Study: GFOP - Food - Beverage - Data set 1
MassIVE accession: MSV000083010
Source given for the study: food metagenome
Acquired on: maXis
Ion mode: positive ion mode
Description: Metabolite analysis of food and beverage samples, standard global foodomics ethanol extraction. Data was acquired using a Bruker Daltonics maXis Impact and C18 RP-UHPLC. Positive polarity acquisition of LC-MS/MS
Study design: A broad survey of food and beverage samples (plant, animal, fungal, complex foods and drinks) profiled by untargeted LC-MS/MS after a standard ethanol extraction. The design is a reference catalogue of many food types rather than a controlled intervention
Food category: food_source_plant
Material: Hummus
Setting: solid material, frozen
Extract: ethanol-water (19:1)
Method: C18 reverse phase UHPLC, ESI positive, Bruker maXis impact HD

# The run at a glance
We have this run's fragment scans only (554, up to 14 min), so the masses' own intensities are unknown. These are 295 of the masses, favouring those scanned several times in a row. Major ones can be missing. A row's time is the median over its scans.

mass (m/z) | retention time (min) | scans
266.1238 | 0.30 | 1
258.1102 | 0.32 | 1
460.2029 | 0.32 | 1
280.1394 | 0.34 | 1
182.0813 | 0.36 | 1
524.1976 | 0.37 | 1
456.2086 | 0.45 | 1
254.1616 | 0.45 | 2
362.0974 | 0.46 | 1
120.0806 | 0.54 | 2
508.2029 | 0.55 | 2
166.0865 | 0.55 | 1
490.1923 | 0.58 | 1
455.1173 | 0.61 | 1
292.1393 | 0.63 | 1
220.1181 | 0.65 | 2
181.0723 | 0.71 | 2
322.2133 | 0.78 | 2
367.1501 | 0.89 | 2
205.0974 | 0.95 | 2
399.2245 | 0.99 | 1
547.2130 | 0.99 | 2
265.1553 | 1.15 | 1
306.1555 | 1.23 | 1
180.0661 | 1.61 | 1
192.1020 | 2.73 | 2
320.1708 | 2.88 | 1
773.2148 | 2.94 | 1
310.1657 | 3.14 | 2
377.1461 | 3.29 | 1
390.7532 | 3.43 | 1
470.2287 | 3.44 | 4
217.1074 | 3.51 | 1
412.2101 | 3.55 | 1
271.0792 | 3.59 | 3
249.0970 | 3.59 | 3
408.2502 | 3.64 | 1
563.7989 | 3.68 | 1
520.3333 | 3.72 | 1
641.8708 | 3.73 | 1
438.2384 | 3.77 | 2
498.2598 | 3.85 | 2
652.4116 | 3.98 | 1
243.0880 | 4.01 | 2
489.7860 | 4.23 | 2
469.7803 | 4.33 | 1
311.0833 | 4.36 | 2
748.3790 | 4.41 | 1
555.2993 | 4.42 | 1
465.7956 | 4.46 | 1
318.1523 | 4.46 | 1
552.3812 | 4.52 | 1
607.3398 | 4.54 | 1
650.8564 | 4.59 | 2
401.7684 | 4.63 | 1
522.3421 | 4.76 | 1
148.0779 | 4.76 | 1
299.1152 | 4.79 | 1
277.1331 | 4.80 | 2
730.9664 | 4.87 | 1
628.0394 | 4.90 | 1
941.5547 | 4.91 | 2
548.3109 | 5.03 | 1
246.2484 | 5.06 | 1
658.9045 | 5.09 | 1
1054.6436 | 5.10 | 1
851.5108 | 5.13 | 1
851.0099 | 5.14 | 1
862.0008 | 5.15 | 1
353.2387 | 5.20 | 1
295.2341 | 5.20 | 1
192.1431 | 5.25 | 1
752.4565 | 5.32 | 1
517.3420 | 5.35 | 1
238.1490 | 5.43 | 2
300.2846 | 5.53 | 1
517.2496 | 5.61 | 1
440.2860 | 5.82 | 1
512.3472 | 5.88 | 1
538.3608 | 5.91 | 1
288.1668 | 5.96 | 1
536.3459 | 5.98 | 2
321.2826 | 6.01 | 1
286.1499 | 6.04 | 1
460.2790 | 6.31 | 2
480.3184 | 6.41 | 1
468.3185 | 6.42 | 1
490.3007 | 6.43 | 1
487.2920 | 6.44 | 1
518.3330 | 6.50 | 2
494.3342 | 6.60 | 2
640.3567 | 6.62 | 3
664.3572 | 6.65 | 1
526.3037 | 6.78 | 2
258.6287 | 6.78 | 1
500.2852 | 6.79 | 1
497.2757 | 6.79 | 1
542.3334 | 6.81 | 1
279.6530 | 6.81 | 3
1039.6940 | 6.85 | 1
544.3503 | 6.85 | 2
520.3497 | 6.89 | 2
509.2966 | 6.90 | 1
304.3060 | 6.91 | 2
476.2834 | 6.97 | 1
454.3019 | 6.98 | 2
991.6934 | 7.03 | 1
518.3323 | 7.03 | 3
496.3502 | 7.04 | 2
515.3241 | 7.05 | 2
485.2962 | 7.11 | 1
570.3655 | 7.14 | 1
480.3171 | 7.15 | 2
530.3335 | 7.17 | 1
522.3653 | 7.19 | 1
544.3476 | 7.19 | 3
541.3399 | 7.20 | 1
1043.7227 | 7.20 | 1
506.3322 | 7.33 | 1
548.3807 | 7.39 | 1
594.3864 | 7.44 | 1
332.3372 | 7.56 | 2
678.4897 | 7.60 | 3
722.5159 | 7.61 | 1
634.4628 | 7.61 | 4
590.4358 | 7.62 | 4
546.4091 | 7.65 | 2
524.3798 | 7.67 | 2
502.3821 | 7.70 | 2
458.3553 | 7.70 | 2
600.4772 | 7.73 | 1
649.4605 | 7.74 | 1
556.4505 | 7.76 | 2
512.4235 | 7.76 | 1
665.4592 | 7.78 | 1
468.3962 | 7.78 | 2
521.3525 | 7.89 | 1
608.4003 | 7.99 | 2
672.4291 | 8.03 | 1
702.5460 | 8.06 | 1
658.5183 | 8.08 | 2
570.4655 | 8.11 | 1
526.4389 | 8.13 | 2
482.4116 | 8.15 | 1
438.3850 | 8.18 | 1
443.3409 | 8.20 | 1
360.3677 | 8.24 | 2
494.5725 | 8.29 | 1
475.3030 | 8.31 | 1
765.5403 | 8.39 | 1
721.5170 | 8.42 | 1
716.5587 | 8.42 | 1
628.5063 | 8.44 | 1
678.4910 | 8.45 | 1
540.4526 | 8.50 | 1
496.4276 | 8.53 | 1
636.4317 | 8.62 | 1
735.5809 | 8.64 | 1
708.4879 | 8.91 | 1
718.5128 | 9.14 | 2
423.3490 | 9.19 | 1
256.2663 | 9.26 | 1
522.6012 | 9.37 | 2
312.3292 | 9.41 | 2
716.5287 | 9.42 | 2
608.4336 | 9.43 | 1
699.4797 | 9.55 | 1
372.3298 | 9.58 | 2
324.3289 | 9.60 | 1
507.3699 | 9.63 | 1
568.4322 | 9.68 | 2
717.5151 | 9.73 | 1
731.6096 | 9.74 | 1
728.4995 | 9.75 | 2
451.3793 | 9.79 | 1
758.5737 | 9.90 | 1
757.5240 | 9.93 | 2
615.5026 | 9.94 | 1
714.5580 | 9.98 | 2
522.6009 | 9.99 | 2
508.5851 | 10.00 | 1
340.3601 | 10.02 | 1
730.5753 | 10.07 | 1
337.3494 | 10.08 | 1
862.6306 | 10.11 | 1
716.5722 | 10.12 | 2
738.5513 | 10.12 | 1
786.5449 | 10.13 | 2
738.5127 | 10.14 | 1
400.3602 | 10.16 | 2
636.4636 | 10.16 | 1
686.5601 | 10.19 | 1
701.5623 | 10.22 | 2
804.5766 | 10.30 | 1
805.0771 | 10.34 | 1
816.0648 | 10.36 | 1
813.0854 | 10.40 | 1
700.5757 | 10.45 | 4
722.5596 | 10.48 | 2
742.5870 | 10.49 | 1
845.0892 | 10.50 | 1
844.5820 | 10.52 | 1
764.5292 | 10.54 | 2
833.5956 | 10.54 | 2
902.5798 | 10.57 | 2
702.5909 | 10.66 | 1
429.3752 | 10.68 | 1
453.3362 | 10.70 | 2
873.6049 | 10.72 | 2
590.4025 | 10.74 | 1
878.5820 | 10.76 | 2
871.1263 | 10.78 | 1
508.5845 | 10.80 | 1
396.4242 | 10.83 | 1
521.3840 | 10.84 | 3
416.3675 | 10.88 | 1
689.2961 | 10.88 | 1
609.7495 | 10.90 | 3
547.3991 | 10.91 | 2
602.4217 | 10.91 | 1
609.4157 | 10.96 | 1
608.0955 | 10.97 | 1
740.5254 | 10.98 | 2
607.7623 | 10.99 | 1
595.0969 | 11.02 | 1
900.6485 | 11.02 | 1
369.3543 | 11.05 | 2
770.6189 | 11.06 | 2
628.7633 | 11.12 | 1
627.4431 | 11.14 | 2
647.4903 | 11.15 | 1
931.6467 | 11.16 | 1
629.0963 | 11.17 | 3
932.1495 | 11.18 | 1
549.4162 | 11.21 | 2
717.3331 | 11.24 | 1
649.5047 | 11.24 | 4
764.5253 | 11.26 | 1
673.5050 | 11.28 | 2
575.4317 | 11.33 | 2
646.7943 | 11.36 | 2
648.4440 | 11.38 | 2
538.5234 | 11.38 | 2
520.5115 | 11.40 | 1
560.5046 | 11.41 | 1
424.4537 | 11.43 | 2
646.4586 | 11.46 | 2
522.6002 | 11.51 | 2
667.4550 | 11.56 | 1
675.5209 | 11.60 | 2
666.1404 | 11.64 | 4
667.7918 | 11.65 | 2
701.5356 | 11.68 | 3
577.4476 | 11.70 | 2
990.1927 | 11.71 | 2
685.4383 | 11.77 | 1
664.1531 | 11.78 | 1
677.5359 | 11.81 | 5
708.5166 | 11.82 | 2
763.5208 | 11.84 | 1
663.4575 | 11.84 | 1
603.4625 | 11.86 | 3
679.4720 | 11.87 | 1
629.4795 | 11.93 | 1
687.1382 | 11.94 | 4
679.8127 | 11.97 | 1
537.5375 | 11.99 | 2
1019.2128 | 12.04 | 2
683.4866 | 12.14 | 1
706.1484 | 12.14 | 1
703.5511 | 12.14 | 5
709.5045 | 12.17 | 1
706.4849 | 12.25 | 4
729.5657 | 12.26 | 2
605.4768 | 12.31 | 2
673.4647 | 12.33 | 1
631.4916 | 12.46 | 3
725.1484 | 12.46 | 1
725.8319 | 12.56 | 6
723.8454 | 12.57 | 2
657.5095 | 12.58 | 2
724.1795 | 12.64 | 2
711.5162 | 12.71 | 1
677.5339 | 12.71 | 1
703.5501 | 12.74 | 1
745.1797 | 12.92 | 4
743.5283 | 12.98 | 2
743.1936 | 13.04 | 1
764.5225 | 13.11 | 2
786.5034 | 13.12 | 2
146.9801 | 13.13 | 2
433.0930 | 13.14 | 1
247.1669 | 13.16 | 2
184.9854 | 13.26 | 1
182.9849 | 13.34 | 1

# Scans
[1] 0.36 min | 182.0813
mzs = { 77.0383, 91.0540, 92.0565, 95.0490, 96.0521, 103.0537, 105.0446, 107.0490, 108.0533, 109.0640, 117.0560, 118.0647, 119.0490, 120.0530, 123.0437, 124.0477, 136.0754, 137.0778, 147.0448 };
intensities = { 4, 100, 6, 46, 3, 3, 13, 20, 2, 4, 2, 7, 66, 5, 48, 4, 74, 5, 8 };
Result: Tyrosine, C9H11NO3, [M+H]+, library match (level 2). SMILES NC(Cc1ccc(O)cc1)C(=O)O.
Peak formulas, by exact mass: 77.0383 = C6H5+ phenyl | 91.0540 = C7H7+ benzyl/tropylium | 95.0490 = C6H7O+ (piece *c1ccc(O)cc1) | 103.0537 = C8H7+ | 107.0490 = C7H7O+ hydroxybenzyl | 109.0640 = C7H9O+ (piece *Cc1ccc(O)cc1) | 118.0647 = C8H8N+ | 119.0490 = C8H7O+ | 123.0437 = C7H7O2+ | 136.0754 = C8H10NO+ tyrosine immonium | 147.0448 = C9H7O2+

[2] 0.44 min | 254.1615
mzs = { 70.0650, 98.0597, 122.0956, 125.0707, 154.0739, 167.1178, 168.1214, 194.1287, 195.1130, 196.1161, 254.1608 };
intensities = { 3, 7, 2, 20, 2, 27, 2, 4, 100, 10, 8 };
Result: [M+H]+ of C11H19N5O2; a weak lead is Verpacamide A, NC(N)=NCCCC1NC(=O)C2CCCN2C1=O or something close to it. Confidence 0.68. Class: Carboxylic acids and derivatives.
Peak formulas, by exact mass: 98.0597 = C5H8NO+ | 125.0707 = C6H9N2O+ | 167.1178 = C9H15N2O+ | 195.1130 = C10H15N2O2+ | 254.1608 = C11H20N5O2+ (precursor)

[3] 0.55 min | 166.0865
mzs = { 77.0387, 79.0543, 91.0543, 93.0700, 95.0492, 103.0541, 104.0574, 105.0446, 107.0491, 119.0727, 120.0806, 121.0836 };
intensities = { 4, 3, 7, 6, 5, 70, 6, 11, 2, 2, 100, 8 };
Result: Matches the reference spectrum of Phenylalanine. Formula C9H11NO2, ion [M+H]+, structure c1ccccc1CC(N)C(=O)O.
Peak formulas, by exact mass: 79.0543 = C6H7+ (piece *c1ccccc1) | 91.0543 = C7H7+ benzyl/tropylium | 93.0700 = C7H9+ (piece *Cc1ccccc1) | 95.0492 = C6H7O+ | 103.0541 = C8H7+ | 120.0806 = C8H10N+ phenylalanine immonium

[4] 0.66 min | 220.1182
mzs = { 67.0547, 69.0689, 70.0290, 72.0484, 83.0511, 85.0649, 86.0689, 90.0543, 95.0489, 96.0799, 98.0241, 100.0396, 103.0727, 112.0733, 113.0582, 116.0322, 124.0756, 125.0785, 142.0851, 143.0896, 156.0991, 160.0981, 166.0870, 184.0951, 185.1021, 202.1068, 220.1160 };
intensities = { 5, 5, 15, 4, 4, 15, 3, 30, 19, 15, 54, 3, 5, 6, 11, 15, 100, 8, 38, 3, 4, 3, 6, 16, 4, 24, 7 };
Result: pantothenic acid, CC(C)(CO)C(O)C(=O)NCCC(=O)O; C9H17NO5, [M+H]+. No standard was run. Confidence 0.95.
Chance of each structure for C9H17NO5 [M+H]+: pantothenic acid, CC(C)(CO)C(O)C(=O)NCCC(=O)O: 0.95 | something else: 0.05
Peak formulas, by exact mass: 67.0547 = C5H7+ | 69.0689 = C5H9+ | 70.0290 = C3H4NO+ | 85.0649 = C5H9O+ | 90.0543 = C3H8NO2+ | 95.0489 = C6H7O+ | 96.0799 = C6H10N+ | 98.0241 = C4H4NO2+ | 124.0756 = C7H10NO+ | 166.0870 = C9H12NO2+ | 202.1068 = C9H16NO4+ | 220.1160 = C9H18NO5+ (precursor)

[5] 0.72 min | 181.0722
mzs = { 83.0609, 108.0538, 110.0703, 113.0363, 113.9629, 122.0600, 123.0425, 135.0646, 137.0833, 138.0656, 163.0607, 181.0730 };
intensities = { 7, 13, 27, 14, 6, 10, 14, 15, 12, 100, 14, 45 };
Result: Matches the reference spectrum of Theobromine. Formula C7H8N4O2, ion [M+H]+, structure Cn1cnc2c1c(=O)[nH]c(=O)n2C.
Peak formulas, by exact mass: 83.0609 = C4H7N2+ | 110.0703 = C5H8N3+ | 123.0425 = C5H5N3O+• | 138.0656 = C6H8N3O+ | 163.0607 = C7H7N4O+ | 181.0730 = C7H9N4O2+ (precursor)

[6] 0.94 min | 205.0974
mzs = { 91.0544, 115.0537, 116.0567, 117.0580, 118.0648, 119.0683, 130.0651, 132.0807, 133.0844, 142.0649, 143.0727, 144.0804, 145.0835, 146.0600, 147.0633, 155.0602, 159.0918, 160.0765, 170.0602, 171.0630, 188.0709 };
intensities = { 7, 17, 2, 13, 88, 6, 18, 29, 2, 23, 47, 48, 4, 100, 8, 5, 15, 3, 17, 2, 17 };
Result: Neutral formula C11H12N2O2 ([M+H]+); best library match Tryptophan, SMILES NC(Cc1c[nH]c2ccccc12)C(=O)O. Regioisomers cannot be ruled out by MS2.
Peak formulas, by exact mass: 91.0544 = C7H7+ | 115.0537 = C9H7+ | 117.0580 = C8H7N+• | 118.0648 = C8H8N+ (piece *c1c[nH]c2ccccc12) | 130.0651 = C9H8N+ indolylmethyl (quinolinium) | 132.0807 = C9H10N+ (piece *Cc1c[nH]c2ccccc12) | 142.0649 = C10H8N+ | 143.0727 = C10H9N+• | 144.0804 = C10H10N+ | 146.0600 = C9H8NO+ | 159.0918 = C10H11N2+ tryptophan immonium | 170.0602 = C11H8NO+ | 188.0709 = C11H10NO2+

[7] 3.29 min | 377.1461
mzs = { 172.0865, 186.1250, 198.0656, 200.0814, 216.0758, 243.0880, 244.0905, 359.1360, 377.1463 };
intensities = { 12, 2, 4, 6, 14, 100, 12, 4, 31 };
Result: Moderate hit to Riboflavin, Cc1cc2nc3c(=O)[nH]c(=O)nc-3n(CC(O)C(O)C(O)CO)c2cc1C; C17H20N4O6 as [M+H]+. The formula is firmer than the structure.
Peak formulas, by exact mass: 172.0865 = C10H10N3+ | 198.0656 = C11H8N3O+ | 200.0814 = C11H10N3O+ | 243.0880 = C12H11N4O2+ | 359.1360 = C17H19N4O5+ | 377.1463 = C17H21N4O6+ (precursor)

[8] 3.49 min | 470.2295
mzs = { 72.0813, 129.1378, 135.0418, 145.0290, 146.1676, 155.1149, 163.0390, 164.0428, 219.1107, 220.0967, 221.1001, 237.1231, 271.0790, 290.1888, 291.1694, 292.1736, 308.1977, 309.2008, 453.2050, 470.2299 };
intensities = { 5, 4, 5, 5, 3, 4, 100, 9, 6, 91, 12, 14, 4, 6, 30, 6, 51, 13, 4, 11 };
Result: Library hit: Di-caffeoyl-spermidine; C25H31N3O6; [M+H]+; c1(C=CC(=O)NCCCNCCCCNC(=O)C=Cc2ccc(O)c(O)c2)ccc(O)c(O)c1. Isomers are not excluded.
Peak formulas, by exact mass: 129.1378 = C7H17N2+ | 163.0390 = C9H7O3+ caffeoyl acylium | 220.0967 = C12H14NO3+ (piece *CCCNC(=O)C=Cc1ccc(O)c(O)c1) | 291.1694 = C16H23N2O3+ | 308.1977 = C16H26N3O3+ | 470.2299 = C25H32N3O6+ (precursor)

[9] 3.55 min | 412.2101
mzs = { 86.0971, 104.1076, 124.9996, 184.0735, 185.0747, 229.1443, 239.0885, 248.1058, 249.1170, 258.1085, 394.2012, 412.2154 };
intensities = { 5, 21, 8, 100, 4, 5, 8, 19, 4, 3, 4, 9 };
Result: A weak lead: LPC 9:1;O, C17H34NO8P, [M+H]+. Confidence 0.51.
Peak formulas, by exact mass: 86.0971 = C5H12N+ | 104.1076 = C5H14NO+ | 124.9996 = C2H6O4P+ | 184.0735 = C5H15NO4P+ | 229.1443 = C12H21O4+ | 248.1058 = C10H19NO4P+

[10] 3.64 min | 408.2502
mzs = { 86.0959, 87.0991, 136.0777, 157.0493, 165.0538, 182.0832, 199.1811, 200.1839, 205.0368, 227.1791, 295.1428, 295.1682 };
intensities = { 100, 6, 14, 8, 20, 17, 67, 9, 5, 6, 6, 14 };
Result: [M+H]+ of C21H33N3O5; a weak lead is Ile-Ile-Tyr, CCC(C)C(N)C(=O)NC(C(=O)NC(Cc1ccc(O)cc1)C(=O)O)C(C)CC or something close to it. Confidence 0.53.
Chance of each structure for C21H33N3O5 [M+H]+: Ile-Ile-Tyr, CCC(C)C(N)C(=O)NC(C(=O)NC(Cc1ccc(O)cc1)C(=O)O)C(C)CC: 0.14 | Ile-Leu-Tyr, CCC(C)C(N)C(=O)NC(CC(C)C)C(=O)NC(Cc1ccc(O)cc1)C(=O)O: 0.08 | Leu-Leu-Tyr, CC(C)CC(N)C(=O)NC(CC(C)C)C(=O)NC(Cc1ccc(O)cc1)C(=O)O: 0.06 | Leu-Ile-Tyr, CCC(C)C(NC(=O)C(N)CC(C)C)C(=O)NC(Cc1ccc(O)cc1)C(=O)O: 0.06 | something else: 0.66
Peak formulas, by exact mass: 86.0959 = C5H12N+ | 157.0493 = C7H9O4+ | 165.0538 = C9H9O3+ | 182.0832 = C12H10N2+• | 199.1811 = C11H23N2O+ | 227.1791 = C17H23+ | 295.1428 = C18H19N2O2+ | 295.1682 = C20H23O2+

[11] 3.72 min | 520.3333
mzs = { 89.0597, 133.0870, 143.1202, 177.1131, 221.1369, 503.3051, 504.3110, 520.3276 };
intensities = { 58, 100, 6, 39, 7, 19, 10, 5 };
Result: undecaethylene glycol, OCCOCCOCCOCCOCCOCCOCCOCCOCCOCCOCCO; C22H46O12, [M+NH4]+. No standard was run. Confidence 0.94. Class: Organooxygen compounds.
Chance of each structure for C22H46O12 [M+NH4]+: undecaethylene glycol, OCCOCCOCCOCCOCCOCCOCCOCCOCCOCCOCCO: 0.94 | something else: 0.06
Peak formulas, by exact mass: 89.0597 = C4H9O2+ (piece *CCOCCO) | 177.1131 = C8H17O4+ (piece *CCOCCOCCOCCO) | 503.3051 = C22H47O12+ | 520.3276 = C22H50NO12+ (precursor)

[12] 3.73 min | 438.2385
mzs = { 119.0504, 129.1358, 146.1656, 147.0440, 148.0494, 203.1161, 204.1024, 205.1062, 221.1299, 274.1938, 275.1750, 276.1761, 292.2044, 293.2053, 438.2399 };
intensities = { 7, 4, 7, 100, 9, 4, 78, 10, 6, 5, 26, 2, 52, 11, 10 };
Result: Level 2: Dicoumaroyl Spermidine | C25H31N3O4 | [M+H]+ | C(CCNC(=O)C=Cc1ccc(O)cc1)CNCCCNC(=O)C=Cc1ccc(O)cc1.
Peak formulas, by exact mass: 146.1656 = C7H20N3+ | 147.0440 = C9H7O2+ coumaroyl acylium | 204.1024 = C12H14NO2+ (piece *CCCNC(=O)C=Cc1ccc(O)cc1) | 275.1750 = C16H23N2O2+ | 292.2044 = C21H26N+ | 438.2399 = C25H32N3O4+ (precursor)

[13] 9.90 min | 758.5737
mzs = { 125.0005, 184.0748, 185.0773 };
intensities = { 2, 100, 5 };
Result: Level 3: PC 34:2 | C42H80NO8P | [M+H]+. Sum composition; the individual chains are not resolved.
Peak formulas, by exact mass: 184.0748 = C12H10NO+

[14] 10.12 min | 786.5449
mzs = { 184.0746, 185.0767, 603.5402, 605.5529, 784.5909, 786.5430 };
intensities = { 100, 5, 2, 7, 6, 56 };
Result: A weak lead: PC 38:7, C46H78NO8P, [M+H-H2O]+. This ion alone may not settle the call. Confidence 0.50.
Peak formulas, by exact mass: 184.0746 = C12H10NO+ | 786.5430 = C46H77NO7P+ (precursor)

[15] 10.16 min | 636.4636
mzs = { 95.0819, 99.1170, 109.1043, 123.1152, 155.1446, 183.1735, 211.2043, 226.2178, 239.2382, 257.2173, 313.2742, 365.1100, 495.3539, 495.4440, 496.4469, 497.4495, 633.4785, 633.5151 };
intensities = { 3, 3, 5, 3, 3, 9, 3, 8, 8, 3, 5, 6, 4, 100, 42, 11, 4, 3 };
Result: [M+H]+ of PE 28:0, C33H66NO8P (rule-based lipid annotation).
Peak formulas, by exact mass: 183.1735 = C12H23O+ | 313.2742 = C19H37O3+

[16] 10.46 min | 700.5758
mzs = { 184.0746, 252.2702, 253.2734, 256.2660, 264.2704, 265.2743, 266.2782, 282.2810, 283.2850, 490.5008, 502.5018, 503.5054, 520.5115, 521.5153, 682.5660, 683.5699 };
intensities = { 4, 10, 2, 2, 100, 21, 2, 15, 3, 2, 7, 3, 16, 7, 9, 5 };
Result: hexosylceramide; HexCer 18:1;O2/16:0; C40H77NO8; [M+H]+. Double-bond positions are not determined.
Peak formulas, by exact mass: 520.5115 = C34H66NO2+

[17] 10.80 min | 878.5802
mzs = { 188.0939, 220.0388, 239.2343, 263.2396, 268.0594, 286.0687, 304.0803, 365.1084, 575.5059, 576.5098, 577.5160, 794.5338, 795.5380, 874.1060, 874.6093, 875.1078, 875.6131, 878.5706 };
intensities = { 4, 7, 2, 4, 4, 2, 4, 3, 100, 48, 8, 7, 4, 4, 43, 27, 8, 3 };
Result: [M+H]+ of C45H84NO13P; a weak lead is CCCCCC=CCC=CCCCCCCCC(=O)OC(COC(=O)CCCCCCCCCCCCCCC)COP(=O)(O)OCCNCC1(O)OCC(O)C(O)C1O or something close to it. Confidence 0.57.
Peak formulas, by exact mass: 575.5059 = C37H67O4+ | 794.5338 = C44H77NO9P+ | 878.5706 = C45H85NO13P+ (precursor)

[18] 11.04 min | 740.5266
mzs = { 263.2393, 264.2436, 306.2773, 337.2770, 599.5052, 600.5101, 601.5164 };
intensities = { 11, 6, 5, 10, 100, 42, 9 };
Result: Lipid: PE 36:4 (C41H74NO8P, [M+H]+). Sum composition; the individual chains are not resolved.
Peak formulas, by exact mass: 599.5052 = C39H67O4+

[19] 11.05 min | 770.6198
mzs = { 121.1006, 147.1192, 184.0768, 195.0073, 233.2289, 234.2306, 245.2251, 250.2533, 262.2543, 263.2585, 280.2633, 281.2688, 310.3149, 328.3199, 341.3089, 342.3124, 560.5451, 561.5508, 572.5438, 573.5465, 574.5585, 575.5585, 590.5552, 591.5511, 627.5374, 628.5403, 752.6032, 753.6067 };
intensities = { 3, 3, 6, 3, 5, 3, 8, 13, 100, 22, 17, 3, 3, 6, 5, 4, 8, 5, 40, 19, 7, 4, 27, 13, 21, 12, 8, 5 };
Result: Lipid HexCer 38:2;O3 (C44H83NO9, [M+H]+); chains and positions are not fixed. Confidence 0.98.
Peak formulas, by exact mass: 245.2251 = C18H29+ | 250.2533 = C17H32N+ | 262.2543 = C18H32N+ | 280.2633 = C18H34NO+ | 328.3199 = C20H42NO2+ | 574.5585 = C38H72NO2+ | 591.5511 = C42H71O+ | 627.5374 = C41H71O4+ | 628.5403 = C41H72O4+• | 752.6032 = C44H82NO8+

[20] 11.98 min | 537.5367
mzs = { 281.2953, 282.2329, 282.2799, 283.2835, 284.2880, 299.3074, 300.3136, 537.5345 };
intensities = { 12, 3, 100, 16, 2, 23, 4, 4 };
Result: [M+H]+ of C34H68N2O2; a weak lead is N-[2-(hexadecanoylamino)ethyl]hexadecanamide, CCCCCCCCCCCCCCCC(=O)NCCNC(=O)CCCCCCCCCCCCCCC or something close to it. Confidence 0.68.
Peak formulas, by exact mass: 281.2953 = C18H37N2+ | 282.2799 = C18H36NO+ | 537.5345 = C34H69N2O2+ (precursor)

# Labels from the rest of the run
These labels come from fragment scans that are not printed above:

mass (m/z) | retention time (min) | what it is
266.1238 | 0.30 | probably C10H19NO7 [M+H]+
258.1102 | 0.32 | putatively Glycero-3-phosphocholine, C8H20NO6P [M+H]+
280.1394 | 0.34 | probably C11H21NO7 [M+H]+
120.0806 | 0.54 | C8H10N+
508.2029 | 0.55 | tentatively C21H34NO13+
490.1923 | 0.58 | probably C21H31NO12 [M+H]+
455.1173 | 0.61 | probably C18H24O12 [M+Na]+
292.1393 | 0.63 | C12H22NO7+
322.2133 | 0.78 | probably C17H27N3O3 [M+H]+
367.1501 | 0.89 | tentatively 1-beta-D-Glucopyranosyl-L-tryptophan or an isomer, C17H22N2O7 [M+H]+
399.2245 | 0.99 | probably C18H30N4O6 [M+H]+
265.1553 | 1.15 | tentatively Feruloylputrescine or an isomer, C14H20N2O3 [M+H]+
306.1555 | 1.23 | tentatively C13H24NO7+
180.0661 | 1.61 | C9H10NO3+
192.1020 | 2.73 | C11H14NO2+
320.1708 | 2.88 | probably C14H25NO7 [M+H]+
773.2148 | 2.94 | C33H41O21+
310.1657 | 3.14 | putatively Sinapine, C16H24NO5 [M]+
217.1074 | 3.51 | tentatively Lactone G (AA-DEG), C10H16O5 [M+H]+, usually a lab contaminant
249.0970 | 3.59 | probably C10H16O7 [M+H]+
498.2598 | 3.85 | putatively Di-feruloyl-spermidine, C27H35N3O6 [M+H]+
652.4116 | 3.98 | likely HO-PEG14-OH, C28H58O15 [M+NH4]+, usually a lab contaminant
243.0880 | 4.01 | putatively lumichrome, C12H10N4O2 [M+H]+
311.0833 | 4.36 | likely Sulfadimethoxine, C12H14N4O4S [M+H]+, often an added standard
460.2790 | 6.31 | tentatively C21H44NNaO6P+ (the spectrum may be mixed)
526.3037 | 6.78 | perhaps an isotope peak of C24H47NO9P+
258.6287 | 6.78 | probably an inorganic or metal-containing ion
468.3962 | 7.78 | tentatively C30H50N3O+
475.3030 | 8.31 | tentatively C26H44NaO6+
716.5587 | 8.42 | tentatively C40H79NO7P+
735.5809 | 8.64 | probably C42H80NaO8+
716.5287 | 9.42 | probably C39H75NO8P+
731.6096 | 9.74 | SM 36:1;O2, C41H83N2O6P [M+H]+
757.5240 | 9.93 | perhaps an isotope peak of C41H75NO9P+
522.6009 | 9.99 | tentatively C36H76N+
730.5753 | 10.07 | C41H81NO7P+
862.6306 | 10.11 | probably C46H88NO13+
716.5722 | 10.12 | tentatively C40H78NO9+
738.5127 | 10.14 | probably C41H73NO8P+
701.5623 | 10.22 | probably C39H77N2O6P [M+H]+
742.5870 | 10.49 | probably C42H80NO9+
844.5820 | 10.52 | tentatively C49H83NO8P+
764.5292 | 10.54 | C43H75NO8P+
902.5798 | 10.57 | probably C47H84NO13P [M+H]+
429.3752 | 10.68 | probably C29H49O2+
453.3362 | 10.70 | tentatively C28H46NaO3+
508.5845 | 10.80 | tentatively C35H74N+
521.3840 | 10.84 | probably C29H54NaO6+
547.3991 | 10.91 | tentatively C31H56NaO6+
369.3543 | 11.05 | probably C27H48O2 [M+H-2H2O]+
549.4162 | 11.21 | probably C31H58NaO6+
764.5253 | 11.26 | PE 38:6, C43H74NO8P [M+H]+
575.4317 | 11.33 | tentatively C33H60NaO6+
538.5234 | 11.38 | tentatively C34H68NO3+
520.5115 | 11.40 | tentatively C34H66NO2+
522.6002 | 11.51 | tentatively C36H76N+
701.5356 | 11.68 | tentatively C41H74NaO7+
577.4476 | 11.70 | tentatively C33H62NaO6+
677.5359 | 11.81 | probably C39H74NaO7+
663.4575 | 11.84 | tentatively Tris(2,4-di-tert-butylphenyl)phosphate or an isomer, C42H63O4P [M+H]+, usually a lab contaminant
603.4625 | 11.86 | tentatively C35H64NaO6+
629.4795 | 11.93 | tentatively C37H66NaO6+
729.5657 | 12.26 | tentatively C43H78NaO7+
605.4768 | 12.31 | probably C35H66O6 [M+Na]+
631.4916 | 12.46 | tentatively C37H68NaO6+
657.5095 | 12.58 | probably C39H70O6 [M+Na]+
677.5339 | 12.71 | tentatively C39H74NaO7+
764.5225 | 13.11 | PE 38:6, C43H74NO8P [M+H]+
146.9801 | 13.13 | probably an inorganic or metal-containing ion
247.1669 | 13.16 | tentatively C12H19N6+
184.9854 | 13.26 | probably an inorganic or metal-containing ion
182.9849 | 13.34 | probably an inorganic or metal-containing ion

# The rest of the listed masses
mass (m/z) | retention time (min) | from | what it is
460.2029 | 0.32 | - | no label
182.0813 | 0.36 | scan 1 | putatively Tyrosine, C9H11NO3 [M+H]+
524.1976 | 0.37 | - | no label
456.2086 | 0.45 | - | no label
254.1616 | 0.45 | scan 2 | tentatively Verpacamide A or an isomer, C11H19N5O2 [M+H]+
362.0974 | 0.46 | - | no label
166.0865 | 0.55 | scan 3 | putatively Phenylalanine, C9H11NO2 [M+H]+
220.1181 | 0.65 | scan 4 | pantothenic acid, C9H17NO5 [M+H]+
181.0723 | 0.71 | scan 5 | putatively Theobromine, C7H8N4O2 [M+H]+
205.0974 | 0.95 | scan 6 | putatively Tryptophan, C11H12N2O2 [M+H]+
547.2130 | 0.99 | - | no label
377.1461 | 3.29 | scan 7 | tentatively Riboflavin or an isomer, C17H20N4O6 [M+H]+
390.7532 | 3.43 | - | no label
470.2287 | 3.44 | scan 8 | putatively Di-caffeoyl-spermidine, C25H31N3O6 [M+H]+
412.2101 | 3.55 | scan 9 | tentatively LPC 9:1;O, C17H34NO8P [M+H]+
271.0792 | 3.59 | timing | probably [M+Na]+ of the molecule that gives 249.0970 (C10H16O7)
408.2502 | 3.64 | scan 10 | tentatively Ile-Ile-Tyr or an isomer, C21H33N3O5 [M+H]+
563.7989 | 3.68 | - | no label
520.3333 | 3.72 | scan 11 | undecaethylene glycol, C22H46O12 [M+NH4]+, usually a lab contaminant
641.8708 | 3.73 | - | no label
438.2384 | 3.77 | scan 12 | putatively Dicoumaroyl Spermidine, C25H31N3O4 [M+H]+
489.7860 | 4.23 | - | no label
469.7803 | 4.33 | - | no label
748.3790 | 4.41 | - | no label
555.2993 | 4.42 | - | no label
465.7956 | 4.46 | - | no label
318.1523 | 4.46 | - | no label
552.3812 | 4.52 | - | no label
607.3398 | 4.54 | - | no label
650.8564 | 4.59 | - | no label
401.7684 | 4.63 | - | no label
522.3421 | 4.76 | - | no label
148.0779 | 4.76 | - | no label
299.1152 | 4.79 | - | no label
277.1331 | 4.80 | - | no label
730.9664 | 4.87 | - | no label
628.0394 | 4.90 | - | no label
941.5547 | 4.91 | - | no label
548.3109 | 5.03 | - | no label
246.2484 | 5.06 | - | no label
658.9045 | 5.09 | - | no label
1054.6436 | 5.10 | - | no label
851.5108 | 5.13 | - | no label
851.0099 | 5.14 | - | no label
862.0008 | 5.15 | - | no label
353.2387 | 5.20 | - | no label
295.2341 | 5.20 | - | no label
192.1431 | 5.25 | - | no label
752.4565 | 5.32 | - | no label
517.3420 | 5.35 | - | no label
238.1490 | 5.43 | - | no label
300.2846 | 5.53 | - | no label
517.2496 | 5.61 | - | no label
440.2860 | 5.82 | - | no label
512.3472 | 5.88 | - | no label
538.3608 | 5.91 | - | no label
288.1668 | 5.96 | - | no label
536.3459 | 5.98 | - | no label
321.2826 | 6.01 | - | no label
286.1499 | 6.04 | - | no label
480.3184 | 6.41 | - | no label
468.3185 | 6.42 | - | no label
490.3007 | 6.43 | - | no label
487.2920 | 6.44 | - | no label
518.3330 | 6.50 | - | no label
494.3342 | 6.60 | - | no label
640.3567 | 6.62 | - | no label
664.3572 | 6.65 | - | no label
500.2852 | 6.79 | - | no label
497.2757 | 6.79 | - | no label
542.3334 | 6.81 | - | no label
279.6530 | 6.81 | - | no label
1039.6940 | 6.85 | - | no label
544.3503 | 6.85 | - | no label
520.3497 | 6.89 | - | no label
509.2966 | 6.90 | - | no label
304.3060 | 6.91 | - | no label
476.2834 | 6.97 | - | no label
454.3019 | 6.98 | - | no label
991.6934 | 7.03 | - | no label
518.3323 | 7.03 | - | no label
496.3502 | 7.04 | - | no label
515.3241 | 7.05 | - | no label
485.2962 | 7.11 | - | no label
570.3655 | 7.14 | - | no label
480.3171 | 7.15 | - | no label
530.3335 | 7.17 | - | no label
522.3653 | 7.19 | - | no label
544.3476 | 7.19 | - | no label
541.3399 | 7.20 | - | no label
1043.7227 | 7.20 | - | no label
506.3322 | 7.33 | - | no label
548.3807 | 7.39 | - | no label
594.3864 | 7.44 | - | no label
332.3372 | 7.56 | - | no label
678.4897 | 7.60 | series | likely an ethoxylated polymer, one of a series 44.026 Da apart in neutral mass
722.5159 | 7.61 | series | likely an ethoxylated polymer, one of a series 44.026 Da apart in neutral mass
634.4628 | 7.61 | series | likely an ethoxylated polymer, one of a series 44.026 Da apart in neutral mass
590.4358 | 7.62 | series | likely an ethoxylated polymer, one of a series 44.026 Da apart in neutral mass
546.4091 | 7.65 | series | likely an ethoxylated polymer, one of a series 44.026 Da apart in neutral mass
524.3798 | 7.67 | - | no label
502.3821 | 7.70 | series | likely an ethoxylated polymer, one of a series 44.026 Da apart in neutral mass
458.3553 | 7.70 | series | likely an ethoxylated polymer, one of a series 44.026 Da apart in neutral mass
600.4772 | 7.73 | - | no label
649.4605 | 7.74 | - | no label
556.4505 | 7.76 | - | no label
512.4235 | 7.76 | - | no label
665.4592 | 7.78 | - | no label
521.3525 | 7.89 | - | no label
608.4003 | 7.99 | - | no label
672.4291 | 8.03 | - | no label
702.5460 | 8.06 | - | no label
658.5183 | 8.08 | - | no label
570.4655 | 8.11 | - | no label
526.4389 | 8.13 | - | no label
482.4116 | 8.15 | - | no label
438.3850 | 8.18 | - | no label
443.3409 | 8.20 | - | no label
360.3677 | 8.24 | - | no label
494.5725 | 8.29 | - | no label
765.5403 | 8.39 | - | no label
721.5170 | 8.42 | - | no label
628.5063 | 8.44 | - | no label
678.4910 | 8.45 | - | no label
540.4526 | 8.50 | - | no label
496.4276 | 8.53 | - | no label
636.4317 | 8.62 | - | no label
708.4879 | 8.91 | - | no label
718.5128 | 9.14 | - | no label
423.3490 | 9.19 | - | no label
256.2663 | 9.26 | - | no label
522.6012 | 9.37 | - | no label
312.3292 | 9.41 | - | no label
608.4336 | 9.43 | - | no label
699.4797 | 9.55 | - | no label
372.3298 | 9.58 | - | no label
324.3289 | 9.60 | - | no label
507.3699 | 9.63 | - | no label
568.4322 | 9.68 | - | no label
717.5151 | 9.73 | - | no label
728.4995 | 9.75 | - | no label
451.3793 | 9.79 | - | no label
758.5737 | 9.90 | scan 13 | PC 34:2, C42H80NO8P [M+H]+
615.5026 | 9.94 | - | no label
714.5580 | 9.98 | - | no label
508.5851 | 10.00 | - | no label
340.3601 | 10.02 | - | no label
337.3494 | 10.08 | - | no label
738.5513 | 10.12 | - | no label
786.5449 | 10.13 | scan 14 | tentatively PC 38:7, C46H78NO8P [M+H-H2O]+
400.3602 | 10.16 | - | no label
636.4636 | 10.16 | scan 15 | PE 28:0, C33H66NO8P [M+H]+
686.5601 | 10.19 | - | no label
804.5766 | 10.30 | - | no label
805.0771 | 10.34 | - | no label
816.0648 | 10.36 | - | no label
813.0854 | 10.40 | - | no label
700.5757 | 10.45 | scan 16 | HexCer 18:1;O2/16:0, C40H77NO8 [M+H]+
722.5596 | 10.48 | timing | probably [M+Na]+ of the molecule that gives 700.5757 (HexCer 18:1;O2/16:0)
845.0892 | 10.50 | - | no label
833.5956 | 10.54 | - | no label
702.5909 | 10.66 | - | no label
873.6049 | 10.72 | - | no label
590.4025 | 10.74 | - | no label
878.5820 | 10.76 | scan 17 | tentatively CCCCCC=CCC=CCCCCCCCC(=O)OC(COC(=O)CCCCCCCCCCCCCCC)COP(=O)(O)OCCNCC1(O)OCC(O)C(O)C1O or an isomer, C45H84NO13P [M+H]+
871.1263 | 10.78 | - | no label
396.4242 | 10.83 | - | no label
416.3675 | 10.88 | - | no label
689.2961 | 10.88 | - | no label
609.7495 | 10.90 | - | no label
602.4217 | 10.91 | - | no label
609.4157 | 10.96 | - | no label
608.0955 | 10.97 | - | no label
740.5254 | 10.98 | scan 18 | PE 36:4, C41H74NO8P [M+H]+
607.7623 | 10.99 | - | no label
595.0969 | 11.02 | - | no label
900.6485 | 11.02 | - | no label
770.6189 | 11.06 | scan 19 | HexCer 38:2;O3, C44H83NO9 [M+H]+
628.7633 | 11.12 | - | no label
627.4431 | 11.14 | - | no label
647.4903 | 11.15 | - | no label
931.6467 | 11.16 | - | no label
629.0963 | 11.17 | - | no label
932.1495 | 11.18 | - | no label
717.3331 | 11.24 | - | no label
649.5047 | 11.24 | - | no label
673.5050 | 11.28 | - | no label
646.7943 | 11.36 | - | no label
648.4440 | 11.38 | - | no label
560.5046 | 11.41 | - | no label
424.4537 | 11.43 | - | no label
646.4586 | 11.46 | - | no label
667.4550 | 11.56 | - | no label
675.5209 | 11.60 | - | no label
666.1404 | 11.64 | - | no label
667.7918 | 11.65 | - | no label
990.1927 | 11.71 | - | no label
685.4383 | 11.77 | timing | probably [M+Na]+ of the molecule that gives 663.4575 (tentatively Tris(2,4-di-tert-butylphenyl)phosphate or an isomer), usually a lab contaminant
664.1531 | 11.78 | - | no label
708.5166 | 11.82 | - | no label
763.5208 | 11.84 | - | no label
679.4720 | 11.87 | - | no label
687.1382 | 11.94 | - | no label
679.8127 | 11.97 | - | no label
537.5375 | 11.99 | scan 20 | tentatively N-[2-(hexadecanoylamino)ethyl]hexadecanamide or an isomer, C34H68N2O2 [M+H]+, usually a lab contaminant
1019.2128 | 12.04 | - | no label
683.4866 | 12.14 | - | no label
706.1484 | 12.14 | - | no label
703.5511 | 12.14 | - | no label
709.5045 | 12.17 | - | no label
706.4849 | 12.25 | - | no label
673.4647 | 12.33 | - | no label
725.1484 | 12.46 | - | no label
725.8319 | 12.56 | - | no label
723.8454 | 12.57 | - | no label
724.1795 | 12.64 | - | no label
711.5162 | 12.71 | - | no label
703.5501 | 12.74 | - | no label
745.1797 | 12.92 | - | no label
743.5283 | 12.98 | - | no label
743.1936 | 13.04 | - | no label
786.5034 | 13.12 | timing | probably [M+Na]+ of the molecule that gives 764.5225 (PE 38:6)
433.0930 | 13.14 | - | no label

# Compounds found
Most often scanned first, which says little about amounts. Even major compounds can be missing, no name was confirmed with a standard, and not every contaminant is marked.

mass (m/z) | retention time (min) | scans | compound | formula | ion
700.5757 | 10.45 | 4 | HexCer 18:1;O2/16:0 | C40H77NO8 | [M+H]+
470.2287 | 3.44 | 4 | putatively Di-caffeoyl-spermidine | C25H31N3O6 | [M+H]+
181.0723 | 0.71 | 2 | putatively Theobromine | C7H8N4O2 | [M+H]+
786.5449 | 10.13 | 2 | tentatively PC 38:7 | C46H78NO8P | [M+H-H2O]+
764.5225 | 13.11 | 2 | PE 38:6 | C43H74NO8P | [M+H]+
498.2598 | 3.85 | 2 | putatively Di-feruloyl-spermidine | C27H35N3O6 | [M+H]+
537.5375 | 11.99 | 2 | tentatively N-[2-(hexadecanoylamino)ethyl]hexadecanamide or an isomer, usually a lab contaminant | C34H68N2O2 | [M+H]+
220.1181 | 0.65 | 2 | pantothenic acid | C9H17NO5 | [M+H]+
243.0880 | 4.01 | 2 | putatively lumichrome | C12H10N4O2 | [M+H]+
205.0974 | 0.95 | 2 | putatively Tryptophan | C11H12N2O2 | [M+H]+
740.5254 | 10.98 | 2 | PE 36:4 | C41H74NO8P | [M+H]+
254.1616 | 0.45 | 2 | tentatively Verpacamide A or an isomer | C11H19N5O2 | [M+H]+
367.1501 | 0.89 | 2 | tentatively 1-beta-D-Glucopyranosyl-L-tryptophan or an isomer | C17H22N2O7 | [M+H]+
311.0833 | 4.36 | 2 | likely Sulfadimethoxine, often an added standard | C12H14N4O4S | [M+H]+
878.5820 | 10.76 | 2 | tentatively CCCCCC=CCC=CCCCCCCCC(=O)OC(COC(=O)CCCCCCCCCCCCCCC)COP(=O)(O)OCCNCC1(O)OCC(O)C(O)C1O or an isomer | C45H84NO13P | [M+H]+
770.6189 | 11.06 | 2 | HexCer 38:2;O3 | C44H83NO9 | [M+H]+
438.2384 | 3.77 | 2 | putatively Dicoumaroyl Spermidine | C25H31N3O4 | [M+H]+
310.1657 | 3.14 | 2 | putatively Sinapine | C16H24NO5 | [M]+
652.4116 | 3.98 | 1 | likely HO-PEG14-OH, usually a lab contaminant | C28H58O15 | [M+NH4]+
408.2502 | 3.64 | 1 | tentatively Ile-Ile-Tyr or an isomer | C21H33N3O5 | [M+H]+
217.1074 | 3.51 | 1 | tentatively Lactone G (AA-DEG), usually a lab contaminant | C10H16O5 | [M+H]+
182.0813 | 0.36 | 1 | putatively Tyrosine | C9H11NO3 | [M+H]+
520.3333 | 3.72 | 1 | undecaethylene glycol, usually a lab contaminant | C22H46O12 | [M+NH4]+
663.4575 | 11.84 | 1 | tentatively Tris(2,4-di-tert-butylphenyl)phosphate or an isomer, usually a lab contaminant | C42H63O4P | [M+H]+
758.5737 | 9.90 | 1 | PC 34:2 | C42H80NO8P | [M+H]+
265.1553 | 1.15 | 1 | tentatively Feruloylputrescine or an isomer | C14H20N2O3 | [M+H]+
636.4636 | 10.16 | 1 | PE 28:0 | C33H66NO8P | [M+H]+
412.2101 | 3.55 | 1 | tentatively LPC 9:1;O | C17H34NO8P | [M+H]+
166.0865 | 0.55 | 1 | putatively Phenylalanine | C9H11NO2 | [M+H]+
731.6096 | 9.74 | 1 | SM 36:1;O2 | C41H83N2O6P | [M+H]+
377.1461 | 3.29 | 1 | tentatively Riboflavin or an isomer | C17H20N4O6 | [M+H]+
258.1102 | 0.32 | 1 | putatively Glycero-3-phosphocholine | C8H20NO6P | [M+H]+